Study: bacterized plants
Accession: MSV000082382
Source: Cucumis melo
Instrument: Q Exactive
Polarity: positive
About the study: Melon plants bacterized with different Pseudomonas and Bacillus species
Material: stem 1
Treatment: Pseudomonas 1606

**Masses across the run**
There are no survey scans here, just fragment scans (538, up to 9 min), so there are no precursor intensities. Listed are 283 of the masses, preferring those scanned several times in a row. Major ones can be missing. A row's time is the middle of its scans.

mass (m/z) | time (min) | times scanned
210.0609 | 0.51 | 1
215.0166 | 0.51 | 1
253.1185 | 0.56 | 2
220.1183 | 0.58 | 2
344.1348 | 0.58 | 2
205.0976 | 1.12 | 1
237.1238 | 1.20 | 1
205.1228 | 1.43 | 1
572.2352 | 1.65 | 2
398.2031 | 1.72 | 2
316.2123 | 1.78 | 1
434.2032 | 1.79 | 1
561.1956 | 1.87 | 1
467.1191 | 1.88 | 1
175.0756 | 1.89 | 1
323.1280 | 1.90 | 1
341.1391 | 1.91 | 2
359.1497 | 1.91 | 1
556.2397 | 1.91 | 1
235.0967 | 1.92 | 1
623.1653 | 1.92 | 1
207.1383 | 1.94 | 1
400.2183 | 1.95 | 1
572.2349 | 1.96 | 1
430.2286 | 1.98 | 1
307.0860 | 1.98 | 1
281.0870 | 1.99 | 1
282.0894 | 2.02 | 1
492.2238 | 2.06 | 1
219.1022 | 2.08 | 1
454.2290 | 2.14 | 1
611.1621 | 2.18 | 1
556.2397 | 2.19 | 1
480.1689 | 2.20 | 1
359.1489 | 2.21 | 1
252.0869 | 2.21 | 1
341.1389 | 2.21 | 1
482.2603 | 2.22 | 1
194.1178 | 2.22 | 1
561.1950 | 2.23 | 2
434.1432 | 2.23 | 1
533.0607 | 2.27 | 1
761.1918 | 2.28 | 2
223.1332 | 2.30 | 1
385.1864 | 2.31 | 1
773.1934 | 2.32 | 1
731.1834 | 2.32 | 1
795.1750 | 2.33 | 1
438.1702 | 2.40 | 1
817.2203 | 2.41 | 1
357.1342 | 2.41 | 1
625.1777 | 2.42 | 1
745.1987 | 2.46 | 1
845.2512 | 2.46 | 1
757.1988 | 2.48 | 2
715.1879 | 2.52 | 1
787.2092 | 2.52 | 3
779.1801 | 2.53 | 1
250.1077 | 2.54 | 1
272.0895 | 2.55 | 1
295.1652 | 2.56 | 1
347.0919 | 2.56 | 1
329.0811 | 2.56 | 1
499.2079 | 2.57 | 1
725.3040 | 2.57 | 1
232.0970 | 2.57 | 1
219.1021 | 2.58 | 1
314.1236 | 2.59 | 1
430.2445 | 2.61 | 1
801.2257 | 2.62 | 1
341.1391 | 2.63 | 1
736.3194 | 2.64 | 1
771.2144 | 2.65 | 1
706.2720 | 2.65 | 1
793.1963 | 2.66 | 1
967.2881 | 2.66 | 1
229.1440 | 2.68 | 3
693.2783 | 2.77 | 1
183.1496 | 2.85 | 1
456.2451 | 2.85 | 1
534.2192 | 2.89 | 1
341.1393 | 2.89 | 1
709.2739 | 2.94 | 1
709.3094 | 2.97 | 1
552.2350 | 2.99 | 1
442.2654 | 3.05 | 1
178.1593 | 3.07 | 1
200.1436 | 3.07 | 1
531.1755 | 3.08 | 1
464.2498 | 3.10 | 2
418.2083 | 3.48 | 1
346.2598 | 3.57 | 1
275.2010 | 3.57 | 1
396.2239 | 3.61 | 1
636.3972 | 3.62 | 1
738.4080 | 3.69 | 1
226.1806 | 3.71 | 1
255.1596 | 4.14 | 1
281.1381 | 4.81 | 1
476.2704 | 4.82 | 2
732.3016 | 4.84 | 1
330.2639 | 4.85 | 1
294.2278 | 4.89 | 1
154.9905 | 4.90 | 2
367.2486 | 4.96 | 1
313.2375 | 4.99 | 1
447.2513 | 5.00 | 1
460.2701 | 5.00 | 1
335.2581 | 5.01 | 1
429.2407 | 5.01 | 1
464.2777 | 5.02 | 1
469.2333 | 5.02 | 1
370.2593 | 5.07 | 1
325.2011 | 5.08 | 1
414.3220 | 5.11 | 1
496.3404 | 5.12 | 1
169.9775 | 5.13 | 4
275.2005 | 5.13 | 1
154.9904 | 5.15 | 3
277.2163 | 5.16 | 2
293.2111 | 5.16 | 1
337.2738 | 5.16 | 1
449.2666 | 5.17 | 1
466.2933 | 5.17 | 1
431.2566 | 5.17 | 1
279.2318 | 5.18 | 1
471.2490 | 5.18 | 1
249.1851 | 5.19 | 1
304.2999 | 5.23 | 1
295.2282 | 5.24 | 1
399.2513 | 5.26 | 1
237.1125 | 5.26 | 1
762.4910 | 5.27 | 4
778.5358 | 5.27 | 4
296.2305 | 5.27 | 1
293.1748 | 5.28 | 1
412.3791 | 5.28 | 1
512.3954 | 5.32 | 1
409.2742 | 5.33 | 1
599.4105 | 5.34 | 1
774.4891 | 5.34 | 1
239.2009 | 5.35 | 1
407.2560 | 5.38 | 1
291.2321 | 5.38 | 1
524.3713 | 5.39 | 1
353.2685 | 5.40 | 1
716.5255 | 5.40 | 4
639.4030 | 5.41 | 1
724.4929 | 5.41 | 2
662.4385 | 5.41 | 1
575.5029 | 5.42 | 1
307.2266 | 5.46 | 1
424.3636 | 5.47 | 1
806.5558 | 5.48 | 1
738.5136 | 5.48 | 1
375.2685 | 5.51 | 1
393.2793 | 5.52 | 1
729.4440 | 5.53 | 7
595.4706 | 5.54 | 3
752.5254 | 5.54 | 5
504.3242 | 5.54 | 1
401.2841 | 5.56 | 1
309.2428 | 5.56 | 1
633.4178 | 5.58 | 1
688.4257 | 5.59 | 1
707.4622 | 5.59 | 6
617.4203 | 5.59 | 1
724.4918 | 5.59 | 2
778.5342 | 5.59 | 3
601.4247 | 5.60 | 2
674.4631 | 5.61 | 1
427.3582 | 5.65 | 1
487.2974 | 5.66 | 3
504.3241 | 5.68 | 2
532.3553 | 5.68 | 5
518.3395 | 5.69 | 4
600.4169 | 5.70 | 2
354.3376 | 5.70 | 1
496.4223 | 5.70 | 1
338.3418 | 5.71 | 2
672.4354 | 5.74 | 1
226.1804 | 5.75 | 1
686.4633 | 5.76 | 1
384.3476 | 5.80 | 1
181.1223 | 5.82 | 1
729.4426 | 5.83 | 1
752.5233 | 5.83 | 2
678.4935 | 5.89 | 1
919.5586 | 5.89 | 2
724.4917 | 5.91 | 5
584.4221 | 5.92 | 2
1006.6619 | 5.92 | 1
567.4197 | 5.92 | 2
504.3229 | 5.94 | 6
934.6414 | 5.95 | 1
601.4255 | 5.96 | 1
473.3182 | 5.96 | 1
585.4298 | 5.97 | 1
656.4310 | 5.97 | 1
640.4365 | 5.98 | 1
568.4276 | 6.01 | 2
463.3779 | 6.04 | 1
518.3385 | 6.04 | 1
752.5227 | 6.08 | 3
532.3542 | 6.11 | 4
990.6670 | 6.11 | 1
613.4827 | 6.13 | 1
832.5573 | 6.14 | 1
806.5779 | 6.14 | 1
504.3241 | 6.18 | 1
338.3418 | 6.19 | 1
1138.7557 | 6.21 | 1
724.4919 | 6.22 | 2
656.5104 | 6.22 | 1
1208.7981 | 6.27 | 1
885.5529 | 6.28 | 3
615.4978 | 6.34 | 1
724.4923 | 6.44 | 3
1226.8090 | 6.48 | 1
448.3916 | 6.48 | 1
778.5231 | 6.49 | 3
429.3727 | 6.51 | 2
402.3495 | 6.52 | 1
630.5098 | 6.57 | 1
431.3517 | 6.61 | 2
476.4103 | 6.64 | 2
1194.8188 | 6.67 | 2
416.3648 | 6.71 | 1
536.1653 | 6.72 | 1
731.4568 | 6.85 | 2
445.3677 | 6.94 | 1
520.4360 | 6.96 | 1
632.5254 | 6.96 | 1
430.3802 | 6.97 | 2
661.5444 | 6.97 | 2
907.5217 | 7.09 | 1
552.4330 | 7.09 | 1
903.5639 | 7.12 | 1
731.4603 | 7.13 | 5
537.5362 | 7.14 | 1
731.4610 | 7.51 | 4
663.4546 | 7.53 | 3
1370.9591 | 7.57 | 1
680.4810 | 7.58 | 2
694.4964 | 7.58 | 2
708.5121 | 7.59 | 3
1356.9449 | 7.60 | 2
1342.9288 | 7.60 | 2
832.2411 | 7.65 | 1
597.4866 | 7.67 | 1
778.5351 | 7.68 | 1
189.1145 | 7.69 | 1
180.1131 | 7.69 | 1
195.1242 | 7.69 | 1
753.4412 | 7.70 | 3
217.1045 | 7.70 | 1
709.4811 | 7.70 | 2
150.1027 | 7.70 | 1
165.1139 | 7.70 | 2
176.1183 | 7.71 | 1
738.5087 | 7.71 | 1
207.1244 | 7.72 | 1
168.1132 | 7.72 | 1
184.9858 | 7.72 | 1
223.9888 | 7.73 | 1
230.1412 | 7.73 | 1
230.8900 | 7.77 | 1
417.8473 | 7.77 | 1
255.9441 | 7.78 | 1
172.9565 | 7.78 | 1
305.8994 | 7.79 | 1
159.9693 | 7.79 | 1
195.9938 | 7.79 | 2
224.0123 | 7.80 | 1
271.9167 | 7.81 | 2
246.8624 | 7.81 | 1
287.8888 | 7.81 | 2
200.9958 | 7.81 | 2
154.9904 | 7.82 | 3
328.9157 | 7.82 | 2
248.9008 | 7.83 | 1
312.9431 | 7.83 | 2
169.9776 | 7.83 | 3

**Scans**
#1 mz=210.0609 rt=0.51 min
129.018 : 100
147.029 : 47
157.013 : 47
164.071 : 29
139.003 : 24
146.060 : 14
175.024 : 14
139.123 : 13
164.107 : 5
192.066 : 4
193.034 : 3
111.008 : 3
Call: Putatively Citric acid (C6H8O7, [M+NH4]+): O=C(O)CC(O)(CC(=O)O)C(=O)O. Compound class: Organic acids and derivatives / Carboxylic acids and derivatives.
Peak assignments:
111.008 C5H3O3+
129.018 C5H5O4+
147.029 C5H7O5+
157.013 C6H5O5+
175.024 C6H7O6+
193.034 C6H9O7+

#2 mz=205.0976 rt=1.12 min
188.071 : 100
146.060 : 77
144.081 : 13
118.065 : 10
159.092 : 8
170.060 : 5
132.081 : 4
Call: Putatively Tryptophan (C11H12N2O2, [M+H]+): O=C(O)C(N)Cc1c[nH]c2ccccc12 Could also be O=C(O)CNCc1c[nH]c2ccccc12. Class: Organoheterocyclic compounds / Indoles and derivatives.
Peak assignments:
118.065 C8H8N+
132.081 C9H10N+
144.081 C10H10N+
146.060 C9H8NO+
159.092 C10H11N2+
170.060 C11H8NO+
188.071 C11H10NO2+

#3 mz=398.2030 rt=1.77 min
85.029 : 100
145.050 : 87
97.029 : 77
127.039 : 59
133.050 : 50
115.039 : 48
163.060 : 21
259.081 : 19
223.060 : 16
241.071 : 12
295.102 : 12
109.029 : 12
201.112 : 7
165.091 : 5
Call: [M+NH4]+ of C16H28O10; a weak lead is C=C(C)CCOC1OC(COC2OCC(O)C(O)C2O)C(O)C(O)C1O or something close to it. Confidence 0.52. Likely class: Fatty Acyls.
Structure candidates for C16H28O10 [M+NH4]+, most likely first:
C=C(C)CCOC1OC(COC2OCC(O)C(O)C2O)C(O)C(O)C1O 8%
C=C(C)CCOC1OC(COC2OC(CO)C(O)C2O)C(O)C(O)C1O 5%
CCC=CCOC1OC(COC2OCC(O)C(O)C2O)C(O)C(O)C1O 5%
something else 82%
Peak assignments:
85.029 C4H5O2+
97.029 C5H5O2+
109.029 C6H5O2+
115.039 C5H7O3+
127.039 C6H7O3+
133.050 C5H9O4+
145.050 C6H9O4+
163.060 C6H11O5+
165.091 C10H13O2+
201.112 C10H17O4+
295.102 C11H19O9+

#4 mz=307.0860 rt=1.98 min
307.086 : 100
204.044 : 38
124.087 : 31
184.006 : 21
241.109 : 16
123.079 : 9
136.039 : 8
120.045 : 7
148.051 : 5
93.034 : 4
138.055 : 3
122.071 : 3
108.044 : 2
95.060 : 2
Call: [M+H]+ of C13H14N4O3S, probably Cc1cc(C)nc(NS(=O)(=O)c2ccc(NC=O)cc2)n1. Confidence 0.73. Likely class: Benzene and substituted derivatives.
Structure candidates for C13H14N4O3S [M+H]+, most likely first:
Cc1cc(C)nc(NS(=O)(=O)c2ccc(NC=O)cc2)n1 73%
something else 27%
Peak assignments:
93.034 C6H5O+
95.060 C5H7N2+
108.044 C6H6NO+
120.045 C7H6NO+
122.071 C6H8N3+
123.079 C6H9N3+•
124.087 C6H10N3+
136.039 C7H6NO2+
138.055 C7H8NO2+
148.051 C7H6N3O+
184.006 C7H6NO3S+
204.044 C6H10N3O3S+
241.109 C13H13N4O+
307.086 precursor

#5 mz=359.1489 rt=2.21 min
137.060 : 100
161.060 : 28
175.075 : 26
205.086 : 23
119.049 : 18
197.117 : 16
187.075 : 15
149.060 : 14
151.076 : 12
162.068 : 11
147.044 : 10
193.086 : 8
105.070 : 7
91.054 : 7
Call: Tentatively COc1cc(C(O)C(CO)Oc2ccc(C=CCO)cc2OC)ccc1O (C20H24O7, [M+H-H2O]+). Confidence 0.59.
Structure candidates for C20H24O7 [M+H-H2O]+, most likely first:
COc1cc(C(O)C(CO)Oc2ccc(C=CCO)cc2OC)ccc1O 59%
something else 41%
Peak assignments:
91.054 C7H7+
105.070 C8H9+
119.049 C8H7O+
137.060 C8H9O2+
147.044 C9H7O2+
149.060 C9H9O2+
151.076 C9H11O2+
161.060 C10H9O2+
162.068 C10H10O2+•
175.075 C11H11O2+
187.075 C12H11O2+
193.086 C11H13O3+
197.117 C11H17O3+
205.086 C12H13O3+

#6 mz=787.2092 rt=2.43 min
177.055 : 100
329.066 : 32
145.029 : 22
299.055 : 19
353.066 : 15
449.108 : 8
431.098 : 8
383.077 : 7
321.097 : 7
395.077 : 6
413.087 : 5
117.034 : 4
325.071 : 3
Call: [M+H]+ of C37H38O19: COc1cc(C=CC(=O)OCC2OC(OC3C(c4c(O)cc5oc(-c6ccc(O)c(O)c6)cc(=O)c5c4O)OC(CO)C(O)C3O)C(O)C(O)C2O)ccc1O, or an isomer much like it. Confidence 0.99. Likely class: Flavonoids.
Structure candidates for C37H38O19 [M+H]+, most likely first:
COc1cc(C=CC(=O)OCC2OC(OC3C(c4c(O)cc5oc(-c6ccc(O)c(O)c6)cc(=O)c5c4O)OC(CO)C(O)C3O)C(O)C(O)C2O)ccc1O 19%
7-O-(6-feruoylglucosyl)isoorientin, COc1cc(C=CC(=O)OCC2OC(Oc3cc4oc(-c5ccc(O)c(O)c5)cc(=O)c4c(O)c3C3OC(CO)C(O)C(O)C3O)C(O)C(O)C2O)ccc1O 8%
something else 73%
Peak assignments:
145.029 C9H5O2+
177.055 C10H9O3+
299.055 C16H11O6+
321.097 C16H17O7+
329.066 C17H13O7+
353.066 C19H13O7+
383.077 C20H15O8+
395.077 C21H15O8+
413.087 C21H17O9+
431.098 C21H19O10+
449.108 C21H21O11+

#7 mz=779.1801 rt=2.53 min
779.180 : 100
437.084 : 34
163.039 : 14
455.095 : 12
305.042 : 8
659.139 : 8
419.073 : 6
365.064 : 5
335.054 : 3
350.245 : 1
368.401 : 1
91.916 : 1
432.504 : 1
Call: [M+Na]+ of C36H36O18; a weak lead is Isovitexin 7-O-(6'''-caffeoyl)-glucopyranoside, O=C(C=Cc1ccc(O)c(O)c1)OCC1OC(Oc2cc3oc(-c4ccc(O)cc4)cc(=O)c3c(O)c2C2OC(CO)C(O)C(O)C2O)C(O)C(O)C1O or something close to it. Confidence 0.53. Likely class: Flavonoids.
Structure candidates for C36H36O18 [M+Na]+, most likely first:
Isovitexin 7-O-(6'''-caffeoyl)-glucopyranoside, O=C(C=Cc1ccc(O)c(O)c1)OCC1OC(Oc2cc3oc(-c4ccc(O)cc4)cc(=O)c3c(O)c2C2OC(CO)C(O)C(O)C2O)C(O)C(O)C1O 13%
O=C(C=Cc1ccc(O)c(O)c1)OCC1OC(OC2C(c3c(O)cc4oc(-c5ccc(O)cc5)cc(=O)c4c3O)OC(CO)C(O)C2O)C(O)C(O)C1O 6%
something else 81%
Peak assignments:
163.039 C9H7O3+
305.042 C16H10NaO5+
419.073 C21H16NaO8+
437.084 C21H18NaO9+
455.095 C21H20NaO10+
779.180 precursor

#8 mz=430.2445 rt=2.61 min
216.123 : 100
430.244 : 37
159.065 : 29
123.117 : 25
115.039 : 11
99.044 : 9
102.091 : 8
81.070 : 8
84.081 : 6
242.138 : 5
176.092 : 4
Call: [M+H]+ of C21H35NO8, probably COC(=O)CCC(=O)OCCN1C(C)(C)CC(OC(=O)CCC(=O)OC)CC1(C)C. Confidence 0.78. Likely class: Carboxylic acids and derivatives.
Structure candidates for C21H35NO8 [M+H]+, most likely first:
COC(=O)CCC(=O)OCCN1C(C)(C)CC(OC(=O)CCC(=O)OC)CC1(C)C 78%
something else 22%
Peak assignments:
81.070 C6H9+
84.081 C5H10N+ tetrahydropyridinium (piperidine type)
99.044 C5H7O2+
102.091 C5H12NO+
115.039 C5H7O3+
123.117 C9H15+
159.065 C7H11O4+
216.123 C10H18NO4+
242.138 C12H20NO4+
430.244 precursor

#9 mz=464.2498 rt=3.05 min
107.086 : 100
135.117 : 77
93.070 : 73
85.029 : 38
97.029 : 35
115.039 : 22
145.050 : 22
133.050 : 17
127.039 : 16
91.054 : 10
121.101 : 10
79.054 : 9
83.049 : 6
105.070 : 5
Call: Level 3: C21H34O10 | [M+NH4]+ | C(OC1OCC(O)(CO)C1O)C1OC(OCC2=CCC3CC2C3(C)C)C(O)C(O)C1O or isomer Alternative with the same formula: [(1S,5R)-6,6-Dimethylbicyclo[3.1.1]hept-2-en-2-yl]methyl 6-O-alpha-L-arabinopyranosyl-beta-D-glucopyranoside (CC1(C)C2CC=C(COC3OC(COC4OCC(O)C(O)C4O)C(O)C(O)C3O)C1C2). Compound class: Lipids and lipid-like molecules / Prenol lipids.
Peak assignments:
79.054 C6H7+
85.029 C4H5O2+
91.054 C7H7+
93.070 C7H9+
97.029 C5H5O2+
105.070 C8H9+
107.086 C8H11+
115.039 C5H7O3+
127.039 C6H7O3+
133.050 C5H9O4+
135.117 C10H15+
145.050 C6H9O4+

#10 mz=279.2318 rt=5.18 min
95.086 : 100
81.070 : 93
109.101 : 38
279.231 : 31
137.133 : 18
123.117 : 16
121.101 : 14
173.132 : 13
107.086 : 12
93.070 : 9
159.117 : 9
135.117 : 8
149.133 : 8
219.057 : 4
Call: FA 18:3, C18H30O2, [M+H]+ (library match). Double-bond position and branching are not determined. Class: fatty acid.
Peak assignments:
81.070 C6H9+
93.070 C7H9+
95.086 C7H11+
107.086 C8H11+
109.101 C8H13+
121.101 C9H13+
123.117 C9H15+
135.117 C10H15+
137.133 C10H17+
149.133 C11H17+
279.231 precursor

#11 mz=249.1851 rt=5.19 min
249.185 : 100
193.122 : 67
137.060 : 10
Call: [M+H]+ of C16H24O2, probably 3',5'-Bis(tert-butyl)-4'-hydroxyacetophenone, CC(=O)c1cc(C(C)(C)C)c(O)c(C(C)(C)C)c1. Confidence 0.86.
Structure candidates for C16H24O2 [M+H]+, most likely first:
3',5'-Bis(tert-butyl)-4'-hydroxyacetophenone, CC(=O)c1cc(C(C)(C)C)c(O)c(C(C)(C)C)c1 86%
1-(3,5-dibutyl-4-hydroxyphenyl)ethanone, CCCCc1cc(C(C)=O)cc(CCCC)c1O 4%
something else 10%
Peak assignments:
137.060 C8H9O2+
193.122 C12H17O2+
249.185 precursor

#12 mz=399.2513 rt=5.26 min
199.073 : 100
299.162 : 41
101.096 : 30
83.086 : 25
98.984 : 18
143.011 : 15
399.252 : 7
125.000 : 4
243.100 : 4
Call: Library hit: Tri(butoxyethyl)phosphate; C18H39O7P; [M+H]+; CCCCOCCOP(=O)(OCCOCCCC)OCCOCCCC. Compound class: Organic phosphoric acids and derivatives.
Peak assignments:
83.086 C6H11+
98.984 H4O4P+
101.096 C6H13O+
125.000 C2H6O4P+
143.011 C2H8O5P+
199.073 C6H16O5P+
243.100 C8H20O6P+
299.162 C12H28O6P+
399.252 precursor

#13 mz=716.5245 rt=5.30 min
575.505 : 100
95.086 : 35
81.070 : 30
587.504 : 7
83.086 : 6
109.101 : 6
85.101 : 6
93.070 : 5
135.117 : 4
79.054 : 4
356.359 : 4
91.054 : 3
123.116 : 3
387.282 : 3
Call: PE 34:2, C39H74NO8P, [M+H]+; phosphatidylethanolamine by its class-specific fragments.
Peak assignments:
79.054 C6H7+
81.070 C6H9+
83.086 C6H11+
85.101 C6H13+
93.070 C7H9+
95.086 C7H11+
109.101 C8H13+
135.117 C10H15+
575.505 C37H67O4+
587.504 C38H67O4+

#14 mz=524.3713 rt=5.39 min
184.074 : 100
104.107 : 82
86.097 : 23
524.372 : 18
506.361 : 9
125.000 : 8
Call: Level 3: LPC 18:0 | C26H54NO7P | [M+H]+.
Peak assignments:
86.097 C5H12N+
104.107 C5H14NO+
125.000 C2H6O4P+
184.074 C5H15NO4P+
506.361 C26H53NO6P+
524.372 precursor

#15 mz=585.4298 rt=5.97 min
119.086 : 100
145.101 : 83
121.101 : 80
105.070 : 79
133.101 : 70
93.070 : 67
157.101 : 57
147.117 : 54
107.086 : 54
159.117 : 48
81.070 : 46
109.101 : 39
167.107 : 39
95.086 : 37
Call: Tentative: Antheraxanthin (C40H56O3, [M+H]+), CC1(C)CC(O)CC2(C)OC12C=CC(C)=CC=CC(C)=CC=CC=C(C)C=CC=C(C)C=CC1=C(C)CC(O)CC1(C)C, or a close isomer. Compound class: Lipids and lipid-like molecules / Prenol lipids.
Peak assignments:
93.070 C7H9+
95.086 C7H11+
105.070 C8H9+
107.086 C8H11+
109.101 C8H13+
119.086 C9H11+
121.101 C9H13+
133.101 C10H13+
145.101 C11H13+
147.117 C11H15+
157.101 C12H13+
159.117 C12H15+

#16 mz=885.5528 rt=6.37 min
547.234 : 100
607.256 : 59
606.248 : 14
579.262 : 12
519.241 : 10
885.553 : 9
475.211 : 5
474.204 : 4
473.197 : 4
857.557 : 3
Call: [M+H]+ of C55H72N4O6; a weak lead is Pheophytin-b, C=Cc1c(C)c2cc3nc(c4c5[nH]c(cc6nc(cc1[nH]2)C(C=O)=C6CC)c(C)c5C(=O)C4C(=O)OC)C(CCC(=O)OCC=C(C)CCCC(C)CCCC(C)CCCC(C)C)C3C or something close to it. Confidence 0.66. Likely class: Tetrapyrroles and derivatives.
Peak assignments:
547.234 C33H31N4O4+
579.262 C34H35N4O5+
606.248 C35H34N4O6+•
607.256 C35H35N4O6+
885.553 precursor

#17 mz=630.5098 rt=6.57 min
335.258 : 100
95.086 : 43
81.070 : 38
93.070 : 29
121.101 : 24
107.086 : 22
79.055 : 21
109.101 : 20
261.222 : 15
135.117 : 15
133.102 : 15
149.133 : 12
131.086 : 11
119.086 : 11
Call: Lipid: DG 18:3_18:3 (C39H64O5, [M+NH4]+). Double-bond positions are not determined.
Peak assignments:
79.055 C6H7+
81.070 C6H9+
93.070 C7H9+
95.086 C7H11+
107.086 C8H11+
109.101 C8H13+
119.086 C9H11+
121.101 C9H13+
131.086 C10H11+
133.102 C10H13+
135.117 C10H15+
149.133 C11H17+
261.222 C18H29O+
335.258 C21H35O3+

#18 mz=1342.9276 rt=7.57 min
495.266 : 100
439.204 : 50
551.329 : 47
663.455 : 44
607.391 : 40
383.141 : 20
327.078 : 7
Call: Tentatively Tris(2,4-di-tert-butylphenyl)phosphate, CC(C)(C)c1ccc(OP(=O)(Oc2ccc(C(C)(C)C)cc2C(C)(C)C)Oc2ccc(C(C)(C)C)cc2C(C)(C)C)c(C(C)(C)C)c1 (C42H63O4P, [2M+NH4]+). This ion alone may not settle the call. Confidence 0.63.
Peak assignments:
327.078 C18H16O4P+
383.141 C22H24O4P+
439.204 C26H32O4P+

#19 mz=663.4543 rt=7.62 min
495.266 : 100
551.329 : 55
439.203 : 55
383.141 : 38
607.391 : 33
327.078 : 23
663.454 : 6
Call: Comes out with scan 18, and together they fit one molecule, C42H63O4P, as [2M+NH4]+ there and [M+H]+ here. Neutral formula C42H63O4P ([M+H]+); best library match Tris(2,4-di-tert-butylphenyl)phosphate, SMILES c1cc(OP(=O)(Oc2ccc(C(C)(C)C)cc2C(C)(C)C)Oc2ccc(C(C)(C)C)cc2C(C)(C)C)c(C(C)(C)C)cc1C(C)(C)C. Compound class: Organic phosphoric acids and derivatives.
Peak assignments:
383.141 C22H24O4P+
439.203 C26H32O4P+
495.266 C30H40O4P+
551.329 C34H48O4P+
607.391 C38H56O4P+
663.454 precursor

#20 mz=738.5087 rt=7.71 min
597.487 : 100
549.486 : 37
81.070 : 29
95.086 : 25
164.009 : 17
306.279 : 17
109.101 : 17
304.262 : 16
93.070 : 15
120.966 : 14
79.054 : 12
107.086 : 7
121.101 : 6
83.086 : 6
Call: PE 36:5, C41H72NO8P, [M+H]+; phosphatidylethanolamine by its class-specific fragments.
Peak assignments:
79.054 C6H7+
81.070 C6H9+
83.086 C6H11+
93.070 C7H9+
95.086 C7H11+
107.086 C8H11+
109.101 C8H13+
121.101 C9H13+
306.279 C20H36NO+
549.486 C35H65O4+
597.487 C39H65O4+

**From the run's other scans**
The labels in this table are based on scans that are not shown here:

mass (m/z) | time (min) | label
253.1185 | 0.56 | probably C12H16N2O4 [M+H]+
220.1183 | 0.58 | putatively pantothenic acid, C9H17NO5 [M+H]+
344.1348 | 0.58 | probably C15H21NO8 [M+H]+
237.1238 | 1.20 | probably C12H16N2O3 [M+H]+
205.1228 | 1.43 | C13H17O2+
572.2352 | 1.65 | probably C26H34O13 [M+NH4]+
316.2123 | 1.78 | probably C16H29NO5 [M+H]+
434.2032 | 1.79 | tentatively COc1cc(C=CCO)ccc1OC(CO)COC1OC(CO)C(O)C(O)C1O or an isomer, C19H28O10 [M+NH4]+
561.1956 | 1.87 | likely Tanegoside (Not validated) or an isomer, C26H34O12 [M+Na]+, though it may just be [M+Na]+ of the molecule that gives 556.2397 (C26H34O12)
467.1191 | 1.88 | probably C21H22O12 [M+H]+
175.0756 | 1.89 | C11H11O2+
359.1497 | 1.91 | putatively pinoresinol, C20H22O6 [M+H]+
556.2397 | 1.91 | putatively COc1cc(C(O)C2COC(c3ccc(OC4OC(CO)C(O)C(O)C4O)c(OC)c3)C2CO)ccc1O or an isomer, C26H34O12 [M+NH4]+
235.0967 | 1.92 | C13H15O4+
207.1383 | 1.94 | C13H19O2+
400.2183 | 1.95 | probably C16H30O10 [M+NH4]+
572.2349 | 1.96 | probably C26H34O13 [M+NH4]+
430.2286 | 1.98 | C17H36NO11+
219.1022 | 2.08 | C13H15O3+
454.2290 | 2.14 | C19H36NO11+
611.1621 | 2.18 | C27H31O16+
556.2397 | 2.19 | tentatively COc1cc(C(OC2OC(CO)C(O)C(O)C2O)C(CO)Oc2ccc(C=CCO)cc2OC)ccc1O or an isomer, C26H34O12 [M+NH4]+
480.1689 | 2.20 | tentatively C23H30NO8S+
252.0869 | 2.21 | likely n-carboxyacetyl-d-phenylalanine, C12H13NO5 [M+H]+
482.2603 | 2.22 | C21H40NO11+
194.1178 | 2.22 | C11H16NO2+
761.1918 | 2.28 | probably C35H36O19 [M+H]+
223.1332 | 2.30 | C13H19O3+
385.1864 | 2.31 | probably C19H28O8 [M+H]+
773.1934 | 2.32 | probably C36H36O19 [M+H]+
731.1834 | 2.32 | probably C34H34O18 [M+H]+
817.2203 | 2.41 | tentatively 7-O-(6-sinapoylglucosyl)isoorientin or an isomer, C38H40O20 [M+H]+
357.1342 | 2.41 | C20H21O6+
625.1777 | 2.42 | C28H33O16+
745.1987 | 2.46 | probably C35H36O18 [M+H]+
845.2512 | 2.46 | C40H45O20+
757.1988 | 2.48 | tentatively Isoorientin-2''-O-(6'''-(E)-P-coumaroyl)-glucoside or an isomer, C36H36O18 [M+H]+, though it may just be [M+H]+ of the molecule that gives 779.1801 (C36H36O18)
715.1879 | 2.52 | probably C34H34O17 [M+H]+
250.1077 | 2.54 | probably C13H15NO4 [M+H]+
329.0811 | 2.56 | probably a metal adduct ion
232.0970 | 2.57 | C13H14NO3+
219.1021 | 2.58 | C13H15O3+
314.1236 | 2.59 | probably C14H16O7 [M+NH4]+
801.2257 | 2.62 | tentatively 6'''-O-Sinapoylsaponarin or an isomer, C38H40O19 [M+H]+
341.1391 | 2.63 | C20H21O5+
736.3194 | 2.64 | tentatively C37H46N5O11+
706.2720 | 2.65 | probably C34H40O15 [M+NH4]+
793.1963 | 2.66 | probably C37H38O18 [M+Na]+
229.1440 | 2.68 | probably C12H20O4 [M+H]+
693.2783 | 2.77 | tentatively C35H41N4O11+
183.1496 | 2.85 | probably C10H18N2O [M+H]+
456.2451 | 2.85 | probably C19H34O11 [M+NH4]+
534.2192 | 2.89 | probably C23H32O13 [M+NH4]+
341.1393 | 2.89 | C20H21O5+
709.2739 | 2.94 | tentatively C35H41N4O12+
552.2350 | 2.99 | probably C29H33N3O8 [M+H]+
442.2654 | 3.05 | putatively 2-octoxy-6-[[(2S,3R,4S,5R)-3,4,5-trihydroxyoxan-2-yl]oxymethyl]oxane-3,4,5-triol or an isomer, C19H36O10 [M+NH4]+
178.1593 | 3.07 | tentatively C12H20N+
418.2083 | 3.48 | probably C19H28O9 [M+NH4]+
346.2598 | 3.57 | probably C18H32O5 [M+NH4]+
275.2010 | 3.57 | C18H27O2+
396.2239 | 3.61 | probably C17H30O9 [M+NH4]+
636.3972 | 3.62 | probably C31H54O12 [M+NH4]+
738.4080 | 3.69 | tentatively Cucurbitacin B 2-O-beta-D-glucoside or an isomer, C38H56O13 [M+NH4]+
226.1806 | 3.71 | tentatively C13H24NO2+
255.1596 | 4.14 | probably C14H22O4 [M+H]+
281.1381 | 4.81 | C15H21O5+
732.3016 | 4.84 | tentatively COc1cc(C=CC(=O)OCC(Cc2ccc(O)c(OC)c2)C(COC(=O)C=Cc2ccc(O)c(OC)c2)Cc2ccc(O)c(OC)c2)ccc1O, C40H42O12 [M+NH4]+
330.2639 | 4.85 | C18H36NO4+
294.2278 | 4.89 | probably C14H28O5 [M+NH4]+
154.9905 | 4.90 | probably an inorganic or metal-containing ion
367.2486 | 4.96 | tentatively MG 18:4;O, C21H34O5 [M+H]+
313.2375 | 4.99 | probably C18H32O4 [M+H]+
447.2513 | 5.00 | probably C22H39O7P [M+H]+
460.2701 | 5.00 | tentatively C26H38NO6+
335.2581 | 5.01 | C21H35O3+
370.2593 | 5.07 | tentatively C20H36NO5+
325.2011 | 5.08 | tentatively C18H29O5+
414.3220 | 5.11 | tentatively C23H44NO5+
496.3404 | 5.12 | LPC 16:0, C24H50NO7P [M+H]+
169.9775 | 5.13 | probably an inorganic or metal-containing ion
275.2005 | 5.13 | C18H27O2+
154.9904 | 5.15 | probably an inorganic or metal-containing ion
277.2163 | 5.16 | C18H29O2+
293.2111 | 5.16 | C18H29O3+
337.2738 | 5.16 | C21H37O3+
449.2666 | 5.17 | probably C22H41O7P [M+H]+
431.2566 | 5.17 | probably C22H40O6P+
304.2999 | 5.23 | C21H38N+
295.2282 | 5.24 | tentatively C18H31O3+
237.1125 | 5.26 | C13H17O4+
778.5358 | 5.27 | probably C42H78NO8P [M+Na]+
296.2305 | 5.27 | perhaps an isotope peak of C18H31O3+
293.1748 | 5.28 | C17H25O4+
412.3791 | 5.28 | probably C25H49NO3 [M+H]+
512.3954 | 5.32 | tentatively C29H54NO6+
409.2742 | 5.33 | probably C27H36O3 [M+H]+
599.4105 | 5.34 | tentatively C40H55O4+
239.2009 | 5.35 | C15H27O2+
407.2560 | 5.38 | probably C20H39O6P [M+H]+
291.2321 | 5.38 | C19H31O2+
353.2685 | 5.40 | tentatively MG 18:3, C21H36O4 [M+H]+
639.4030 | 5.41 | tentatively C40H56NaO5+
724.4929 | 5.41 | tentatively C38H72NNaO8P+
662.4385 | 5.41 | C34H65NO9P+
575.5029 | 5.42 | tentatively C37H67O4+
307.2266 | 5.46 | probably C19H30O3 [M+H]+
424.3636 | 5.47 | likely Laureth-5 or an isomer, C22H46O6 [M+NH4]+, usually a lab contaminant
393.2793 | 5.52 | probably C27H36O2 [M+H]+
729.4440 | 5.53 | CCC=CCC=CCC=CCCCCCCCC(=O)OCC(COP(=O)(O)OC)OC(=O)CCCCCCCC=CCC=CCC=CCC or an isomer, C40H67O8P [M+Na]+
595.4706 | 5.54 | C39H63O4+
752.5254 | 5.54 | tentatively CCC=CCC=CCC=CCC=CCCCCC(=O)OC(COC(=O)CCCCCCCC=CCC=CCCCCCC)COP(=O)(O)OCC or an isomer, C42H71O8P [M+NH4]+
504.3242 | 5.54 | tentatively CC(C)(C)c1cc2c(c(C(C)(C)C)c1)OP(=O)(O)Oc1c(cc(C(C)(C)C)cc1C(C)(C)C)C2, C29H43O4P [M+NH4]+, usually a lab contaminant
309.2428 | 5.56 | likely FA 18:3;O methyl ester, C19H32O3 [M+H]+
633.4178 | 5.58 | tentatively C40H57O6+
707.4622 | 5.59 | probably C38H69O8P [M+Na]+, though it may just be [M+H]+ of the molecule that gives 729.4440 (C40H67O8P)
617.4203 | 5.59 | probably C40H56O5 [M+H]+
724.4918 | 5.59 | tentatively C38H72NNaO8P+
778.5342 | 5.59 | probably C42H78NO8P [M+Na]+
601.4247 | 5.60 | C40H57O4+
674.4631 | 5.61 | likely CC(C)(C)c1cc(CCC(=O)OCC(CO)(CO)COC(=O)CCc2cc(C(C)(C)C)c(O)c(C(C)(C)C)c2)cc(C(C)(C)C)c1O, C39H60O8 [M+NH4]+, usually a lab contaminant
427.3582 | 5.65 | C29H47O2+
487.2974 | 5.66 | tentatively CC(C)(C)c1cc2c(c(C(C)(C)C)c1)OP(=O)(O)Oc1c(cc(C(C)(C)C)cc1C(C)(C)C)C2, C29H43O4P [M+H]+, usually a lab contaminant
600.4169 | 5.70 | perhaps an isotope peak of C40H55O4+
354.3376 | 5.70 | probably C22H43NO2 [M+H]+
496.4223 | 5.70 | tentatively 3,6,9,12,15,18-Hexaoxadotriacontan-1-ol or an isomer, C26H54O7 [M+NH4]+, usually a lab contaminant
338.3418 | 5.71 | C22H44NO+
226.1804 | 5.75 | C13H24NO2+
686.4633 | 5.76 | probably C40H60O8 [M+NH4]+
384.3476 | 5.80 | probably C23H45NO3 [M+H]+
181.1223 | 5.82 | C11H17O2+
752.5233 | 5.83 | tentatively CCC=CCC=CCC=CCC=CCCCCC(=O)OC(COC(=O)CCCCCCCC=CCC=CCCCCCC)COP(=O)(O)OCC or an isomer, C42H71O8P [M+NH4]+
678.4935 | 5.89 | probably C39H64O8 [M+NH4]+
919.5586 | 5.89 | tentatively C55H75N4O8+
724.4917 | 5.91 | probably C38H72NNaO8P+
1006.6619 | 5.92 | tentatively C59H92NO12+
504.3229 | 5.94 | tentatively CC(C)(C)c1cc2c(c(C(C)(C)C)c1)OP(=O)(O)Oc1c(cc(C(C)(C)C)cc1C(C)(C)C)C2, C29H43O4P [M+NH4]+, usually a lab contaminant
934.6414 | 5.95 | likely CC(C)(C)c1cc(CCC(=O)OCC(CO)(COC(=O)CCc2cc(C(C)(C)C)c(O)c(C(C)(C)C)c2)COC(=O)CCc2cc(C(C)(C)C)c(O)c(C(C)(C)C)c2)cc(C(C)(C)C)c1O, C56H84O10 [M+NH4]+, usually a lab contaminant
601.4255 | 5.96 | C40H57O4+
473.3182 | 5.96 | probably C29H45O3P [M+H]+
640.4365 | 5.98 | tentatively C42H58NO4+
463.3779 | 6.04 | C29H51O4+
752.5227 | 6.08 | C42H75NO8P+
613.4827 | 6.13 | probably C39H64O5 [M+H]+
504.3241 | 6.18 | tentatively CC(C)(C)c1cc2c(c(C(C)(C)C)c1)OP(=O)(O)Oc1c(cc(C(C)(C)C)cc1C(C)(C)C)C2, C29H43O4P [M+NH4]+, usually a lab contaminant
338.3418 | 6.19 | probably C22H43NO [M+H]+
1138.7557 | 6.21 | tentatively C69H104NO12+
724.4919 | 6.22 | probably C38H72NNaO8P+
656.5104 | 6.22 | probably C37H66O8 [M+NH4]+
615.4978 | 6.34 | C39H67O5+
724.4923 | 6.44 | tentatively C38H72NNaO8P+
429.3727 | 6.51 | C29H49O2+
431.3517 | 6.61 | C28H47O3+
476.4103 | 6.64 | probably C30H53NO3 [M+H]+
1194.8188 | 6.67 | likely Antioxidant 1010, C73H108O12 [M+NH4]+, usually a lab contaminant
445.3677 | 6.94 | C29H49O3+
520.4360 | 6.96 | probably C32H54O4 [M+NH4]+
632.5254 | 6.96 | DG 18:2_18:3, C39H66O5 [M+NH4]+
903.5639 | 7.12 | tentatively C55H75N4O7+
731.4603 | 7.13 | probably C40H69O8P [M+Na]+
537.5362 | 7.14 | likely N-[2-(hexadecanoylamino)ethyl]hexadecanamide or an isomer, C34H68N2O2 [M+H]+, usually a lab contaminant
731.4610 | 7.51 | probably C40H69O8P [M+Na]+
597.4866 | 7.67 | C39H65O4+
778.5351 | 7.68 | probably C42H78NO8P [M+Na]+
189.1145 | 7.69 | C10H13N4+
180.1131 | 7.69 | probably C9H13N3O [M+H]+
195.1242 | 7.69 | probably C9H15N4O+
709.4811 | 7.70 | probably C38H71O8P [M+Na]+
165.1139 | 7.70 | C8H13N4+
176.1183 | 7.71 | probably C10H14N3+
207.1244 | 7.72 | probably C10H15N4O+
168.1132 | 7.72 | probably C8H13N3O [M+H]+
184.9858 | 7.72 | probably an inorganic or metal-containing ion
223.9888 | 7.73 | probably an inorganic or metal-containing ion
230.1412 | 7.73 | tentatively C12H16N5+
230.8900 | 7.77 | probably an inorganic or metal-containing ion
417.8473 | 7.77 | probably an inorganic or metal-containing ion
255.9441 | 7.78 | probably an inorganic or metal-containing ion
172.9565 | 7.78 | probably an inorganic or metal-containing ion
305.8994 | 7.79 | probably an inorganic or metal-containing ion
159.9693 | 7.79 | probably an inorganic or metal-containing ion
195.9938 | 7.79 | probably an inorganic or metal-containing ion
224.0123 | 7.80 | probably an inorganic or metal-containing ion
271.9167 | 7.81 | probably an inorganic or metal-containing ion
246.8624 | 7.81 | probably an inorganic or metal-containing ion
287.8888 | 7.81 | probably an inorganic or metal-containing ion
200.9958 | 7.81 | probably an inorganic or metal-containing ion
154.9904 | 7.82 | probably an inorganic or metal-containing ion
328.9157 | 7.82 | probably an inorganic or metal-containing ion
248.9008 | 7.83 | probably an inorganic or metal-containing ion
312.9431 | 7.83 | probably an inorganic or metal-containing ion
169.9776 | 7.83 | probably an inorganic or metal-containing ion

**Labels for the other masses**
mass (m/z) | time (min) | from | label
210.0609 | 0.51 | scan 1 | putatively Citric acid, C6H8O7 [M+NH4]+
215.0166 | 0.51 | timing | probably [M+Na]+ of the molecule that gives 210.0609 (putatively Citric acid)
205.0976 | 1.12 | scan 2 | putatively Tryptophan or an isomer, C11H12N2O2 [M+H]+
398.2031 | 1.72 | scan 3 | tentatively C=C(C)CCOC1OC(COC2OCC(O)C(O)C2O)C(O)C(O)C1O or an isomer, C16H28O10 [M+NH4]+
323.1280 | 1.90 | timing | probably [M+H-2H2O]+ of the molecule that gives 359.1497 (putatively pinoresinol)
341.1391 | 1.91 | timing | probably [M+H-H2O]+ of the molecule that gives 359.1497 (putatively pinoresinol)
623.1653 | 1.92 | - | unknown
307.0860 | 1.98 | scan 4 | likely Cc1cc(C)nc(NS(=O)(=O)c2ccc(NC=O)cc2)n1, C13H14N4O3S [M+H]+
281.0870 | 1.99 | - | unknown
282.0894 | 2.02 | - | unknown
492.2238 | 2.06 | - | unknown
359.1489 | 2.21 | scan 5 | tentatively COc1cc(C(O)C(CO)Oc2ccc(C=CCO)cc2OC)ccc1O, C20H24O7 [M+H-H2O]+
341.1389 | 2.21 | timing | probably [M+H-2H2O]+ of the molecule that gives 359.1489 (tentatively COc1cc(C(O)C(CO)Oc2ccc(C=CCO)cc2OC)ccc1O)
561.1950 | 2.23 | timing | probably [M+Na]+ of the molecule that gives 556.2397 (C26H34O12)
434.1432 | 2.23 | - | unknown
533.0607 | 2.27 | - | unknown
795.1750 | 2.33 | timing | probably [M+Na]+ of the molecule that gives 773.1934 (C36H36O19)
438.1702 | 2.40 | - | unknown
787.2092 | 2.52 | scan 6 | COc1cc(C=CC(=O)OCC2OC(OC3C(c4c(O)cc5oc(-c6ccc(O)c(O)c6)cc(=O)c5c4O)OC(CO)C(O)C3O)C(O)C(O)C2O)ccc1O or an isomer, C37H38O19 [M+H]+
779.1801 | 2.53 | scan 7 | tentatively Isovitexin 7-O-(6'''-caffeoyl)-glucopyranoside or an isomer, C36H36O18 [M+Na]+
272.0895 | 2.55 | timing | probably [M+Na]+ of the molecule that gives 250.1077 (C13H15NO4)
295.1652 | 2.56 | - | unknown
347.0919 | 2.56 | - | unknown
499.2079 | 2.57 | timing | probably [2M+H]+ of the molecule that gives 250.1077 (C13H15NO4)
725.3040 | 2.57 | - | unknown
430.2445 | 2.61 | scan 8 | likely COC(=O)CCC(=O)OCCN1C(C)(C)CC(OC(=O)CCC(=O)OC)CC1(C)C, C21H35NO8 [M+H]+, usually a lab contaminant
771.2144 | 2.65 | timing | probably [M+H]+ of the molecule that gives 793.1963 (C37H38O18)
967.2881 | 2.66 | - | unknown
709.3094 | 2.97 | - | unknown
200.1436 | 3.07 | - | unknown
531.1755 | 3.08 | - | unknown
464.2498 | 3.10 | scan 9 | tentatively CC1(C)C2CC=C(COC3OC(COC4OCC(O)(CO)C4O)C(O)C(O)C3O)C1C2 or an isomer, C21H34O10 [M+NH4]+
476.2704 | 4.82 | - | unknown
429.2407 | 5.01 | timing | probably [M+H-H2O]+ of the molecule that gives 447.2513 (C22H39O7P)
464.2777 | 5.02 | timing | probably [M+NH4]+ of the molecule that gives 447.2513 (C22H39O7P)
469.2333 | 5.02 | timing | probably [M+Na]+ of the molecule that gives 447.2513 (C22H39O7P)
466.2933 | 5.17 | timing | probably [M+NH4]+ of the molecule that gives 449.2666 (C22H41O7P)
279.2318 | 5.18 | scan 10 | putatively FA 18:3, C18H30O2 [M+H]+
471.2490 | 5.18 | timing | probably [M+Na]+ of the molecule that gives 449.2666 (C22H41O7P)
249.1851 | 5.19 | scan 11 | likely 3',5'-Bis(tert-butyl)-4'-hydroxyacetophenone, C16H24O2 [M+H]+, usually a lab contaminant
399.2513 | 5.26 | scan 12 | putatively Tri(butoxyethyl)phosphate, C18H39O7P [M+H]+, usually a lab contaminant
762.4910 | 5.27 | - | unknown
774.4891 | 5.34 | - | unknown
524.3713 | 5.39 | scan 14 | LPC 18:0, C26H54NO7P [M+H]+
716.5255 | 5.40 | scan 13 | PE 34:2, C39H74NO8P [M+H]+
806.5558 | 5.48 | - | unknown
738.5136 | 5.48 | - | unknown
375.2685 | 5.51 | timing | probably [M+H-H2O]+ of the molecule that gives 393.2793 (C27H36O2)
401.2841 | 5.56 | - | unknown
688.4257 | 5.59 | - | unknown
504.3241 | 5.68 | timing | probably [M+NH4]+ of the molecule that gives 487.2974 (C29H43O4P), usually a lab contaminant
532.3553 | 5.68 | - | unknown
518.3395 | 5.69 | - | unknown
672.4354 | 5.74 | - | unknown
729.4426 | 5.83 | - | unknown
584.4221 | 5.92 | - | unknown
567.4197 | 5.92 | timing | probably [M+H-H2O]+ of the molecule that gives 585.4298 (tentatively Antheraxanthin or an isomer)
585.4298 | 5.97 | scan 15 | tentatively Antheraxanthin or an isomer, C40H56O3 [M+H]+
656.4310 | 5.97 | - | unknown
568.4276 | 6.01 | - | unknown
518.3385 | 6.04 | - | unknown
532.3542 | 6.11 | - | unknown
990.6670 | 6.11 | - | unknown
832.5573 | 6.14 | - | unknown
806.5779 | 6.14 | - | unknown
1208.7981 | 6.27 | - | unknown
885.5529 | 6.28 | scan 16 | tentatively Pheophytin-b or an isomer, C55H72N4O6 [M+H]+
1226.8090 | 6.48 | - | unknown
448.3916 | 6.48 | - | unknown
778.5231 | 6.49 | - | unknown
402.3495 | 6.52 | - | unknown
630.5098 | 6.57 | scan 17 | DG 18:3_18:3, C39H64O5 [M+NH4]+
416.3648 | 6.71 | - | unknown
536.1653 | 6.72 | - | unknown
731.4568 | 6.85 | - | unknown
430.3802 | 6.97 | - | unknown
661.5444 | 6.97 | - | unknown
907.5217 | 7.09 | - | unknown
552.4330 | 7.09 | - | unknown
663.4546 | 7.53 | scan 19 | putatively Tris(2,4-di-tert-butylphenyl)phosphate, C42H63O4P [M+H]+, usually a lab contaminant
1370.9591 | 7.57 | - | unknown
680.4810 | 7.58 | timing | probably [M+NH4]+ of the molecule that gives 663.4546 (putatively Tris(2,4-di-tert-butylphenyl)phosphate), usually a lab contaminant
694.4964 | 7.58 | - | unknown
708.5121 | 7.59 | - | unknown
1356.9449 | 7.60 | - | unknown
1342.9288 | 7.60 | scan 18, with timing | probably [2M+NH4]+ of the molecule that gives 663.4546 (putatively Tris(2,4-di-tert-butylphenyl)phosphate), usually a lab contaminant
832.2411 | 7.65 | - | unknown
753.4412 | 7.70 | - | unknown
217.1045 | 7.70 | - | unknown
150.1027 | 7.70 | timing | probably [M+H-H2O]+ of the molecule that gives 168.1132 (C8H13N3O)
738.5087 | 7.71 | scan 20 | PE 36:5, C41H72NO8P [M+H]+

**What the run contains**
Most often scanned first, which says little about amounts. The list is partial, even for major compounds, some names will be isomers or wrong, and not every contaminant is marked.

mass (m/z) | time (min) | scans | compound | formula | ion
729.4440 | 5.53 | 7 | CCC=CCC=CCC=CCCCCCCCC(=O)OCC(COP(=O)(O)OC)OC(=O)CCCCCCCC=CCC=CCC=CCC or an isomer | C40H67O8P | [M+Na]+
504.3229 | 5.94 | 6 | tentatively CC(C)(C)c1cc2c(c(C(C)(C)C)c1)OP(=O)(O)Oc1c(cc(C(C)(C)C)cc1C(C)(C)C)C2, usually a lab contaminant | C29H43O4P | [M+NH4]+
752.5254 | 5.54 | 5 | tentatively CCC=CCC=CCC=CCC=CCCCCC(=O)OC(COC(=O)CCCCCCCC=CCC=CCCCCCC)COP(=O)(O)OCC or an isomer | C42H71O8P | [M+NH4]+
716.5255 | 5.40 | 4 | PE 34:2 | C39H74NO8P | [M+H]+
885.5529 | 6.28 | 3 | tentatively Pheophytin-b or an isomer | C55H72N4O6 | [M+H]+
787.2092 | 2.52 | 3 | COc1cc(C=CC(=O)OCC2OC(OC3C(c4c(O)cc5oc(-c6ccc(O)c(O)c6)cc(=O)c5c4O)OC(CO)C(O)C3O)C(O)C(O)C2O)ccc1O or an isomer | C37H38O19 | [M+H]+
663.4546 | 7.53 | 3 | putatively Tris(2,4-di-tert-butylphenyl)phosphate, usually a lab contaminant | C42H63O4P | [M+H]+
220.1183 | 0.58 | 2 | putatively pantothenic acid | C9H17NO5 | [M+H]+
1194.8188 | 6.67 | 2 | likely Antioxidant 1010, usually a lab contaminant | C73H108O12 | [M+NH4]+
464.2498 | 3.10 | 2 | tentatively CC1(C)C2CC=C(COC3OC(COC4OCC(O)(CO)C4O)C(O)C(O)C3O)C1C2 or an isomer | C21H34O10 | [M+NH4]+
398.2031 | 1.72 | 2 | tentatively C=C(C)CCOC1OC(COC2OCC(O)C(O)C2O)C(O)C(O)C1O or an isomer | C16H28O10 | [M+NH4]+
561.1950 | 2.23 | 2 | tentatively COc1cc(C(OC2OC(CO)C(O)C(O)C2O)C(CO)Oc2ccc(C=CCO)cc2OC)ccc1O or an isomer | C26H34O12 | probably [M+Na]+
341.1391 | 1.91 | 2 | putatively pinoresinol | C20H22O6 | probably [M+H-H2O]+
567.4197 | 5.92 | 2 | tentatively Antheraxanthin or an isomer | C40H56O3 | probably [M+H-H2O]+
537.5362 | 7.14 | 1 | likely N-[2-(hexadecanoylamino)ethyl]hexadecanamide or an isomer, usually a lab contaminant | C34H68N2O2 | [M+H]+
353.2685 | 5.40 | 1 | tentatively MG 18:3 | C21H36O4 | [M+H]+
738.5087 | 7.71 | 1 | PE 36:5 | C41H72NO8P | [M+H]+
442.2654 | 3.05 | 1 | putatively 2-octoxy-6-[[(2S,3R,4S,5R)-3,4,5-trihydroxyoxan-2-yl]oxymethyl]oxane-3,4,5-triol or an isomer | C19H36O10 | [M+NH4]+
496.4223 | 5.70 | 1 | tentatively 3,6,9,12,15,18-Hexaoxadotriacontan-1-ol or an isomer, usually a lab contaminant | C26H54O7 | [M+NH4]+
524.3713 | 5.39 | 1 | LPC 18:0 | C26H54NO7P | [M+H]+
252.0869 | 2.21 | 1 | likely n-carboxyacetyl-d-phenylalanine | C12H13NO5 | [M+H]+
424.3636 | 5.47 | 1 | likely Laureth-5 or an isomer, usually a lab contaminant | C22H46O6 | [M+NH4]+
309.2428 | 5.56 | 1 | likely FA 18:3;O methyl ester | C19H32O3 | [M+H]+
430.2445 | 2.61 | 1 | likely COC(=O)CCC(=O)OCCN1C(C)(C)CC(OC(=O)CCC(=O)OC)CC1(C)C, usually a lab contaminant | C21H35NO8 | [M+H]+
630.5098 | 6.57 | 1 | DG 18:3_18:3 | C39H64O5 | [M+NH4]+
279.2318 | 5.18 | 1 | putatively FA 18:3 | C18H30O2 | [M+H]+
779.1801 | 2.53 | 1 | tentatively Isovitexin 7-O-(6'''-caffeoyl)-glucopyranoside or an isomer | C36H36O18 | [M+Na]+
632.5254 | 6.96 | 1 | DG 18:2_18:3 | C39H66O5 | [M+NH4]+
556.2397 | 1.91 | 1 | putatively COc1cc(C(O)C2COC(c3ccc(OC4OC(CO)C(O)C(O)C4O)c(OC)c3)C2CO)ccc1O or an isomer | C26H34O12 | [M+NH4]+
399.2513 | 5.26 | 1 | putatively Tri(butoxyethyl)phosphate, usually a lab contaminant | C18H39O7P | [M+H]+
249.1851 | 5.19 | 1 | likely 3',5'-Bis(tert-butyl)-4'-hydroxyacetophenone, usually a lab contaminant | C16H24O2 | [M+H]+
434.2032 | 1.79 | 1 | tentatively COc1cc(C=CCO)ccc1OC(CO)COC1OC(CO)C(O)C(O)C1O or an isomer | C19H28O10 | [M+NH4]+
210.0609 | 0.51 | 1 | putatively Citric acid | C6H8O7 | [M+NH4]+
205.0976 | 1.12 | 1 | putatively Tryptophan or an isomer | C11H12N2O2 | [M+H]+
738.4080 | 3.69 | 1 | tentatively Cucurbitacin B 2-O-beta-D-glucoside or an isomer | C38H56O13 | [M+NH4]+
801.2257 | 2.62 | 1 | tentatively 6'''-O-Sinapoylsaponarin or an isomer | C38H40O19 | [M+H]+
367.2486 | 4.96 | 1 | tentatively MG 18:4;O | C21H34O5 | [M+H]+
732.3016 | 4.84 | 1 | tentatively COc1cc(C=CC(=O)OCC(Cc2ccc(O)c(OC)c2)C(COC(=O)C=Cc2ccc(O)c(OC)c2)Cc2ccc(O)c(OC)c2)ccc1O | C40H42O12 | [M+NH4]+
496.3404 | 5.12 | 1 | LPC 16:0 | C24H50NO7P | [M+H]+
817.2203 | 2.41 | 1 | tentatively 7-O-(6-sinapoylglucosyl)isoorientin or an isomer | C38H40O20 | [M+H]+
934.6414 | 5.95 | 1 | likely CC(C)(C)c1cc(CCC(=O)OCC(CO)(COC(=O)CCc2cc(C(C)(C)C)c(O)c(C(C)(C)C)c2)COC(=O)CCc2cc(C(C)(C)C)c(O)c(C(C)(C)C)c2)cc(C(C)(C)C)c1O, usually a lab contaminant | C56H84O10 | [M+NH4]+
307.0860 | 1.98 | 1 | likely Cc1cc(C)nc(NS(=O)(=O)c2ccc(NC=O)cc2)n1 | C13H14N4O3S | [M+H]+
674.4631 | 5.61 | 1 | likely CC(C)(C)c1cc(CCC(=O)OCC(CO)(CO)COC(=O)CCc2cc(C(C)(C)C)c(O)c(C(C)(C)C)c2)cc(C(C)(C)C)c1O, usually a lab contaminant | C39H60O8 | [M+NH4]+
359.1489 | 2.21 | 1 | tentatively COc1cc(C(O)C(CO)Oc2ccc(C=CCO)cc2OC)ccc1O | C20H24O7 | [M+H-H2O]+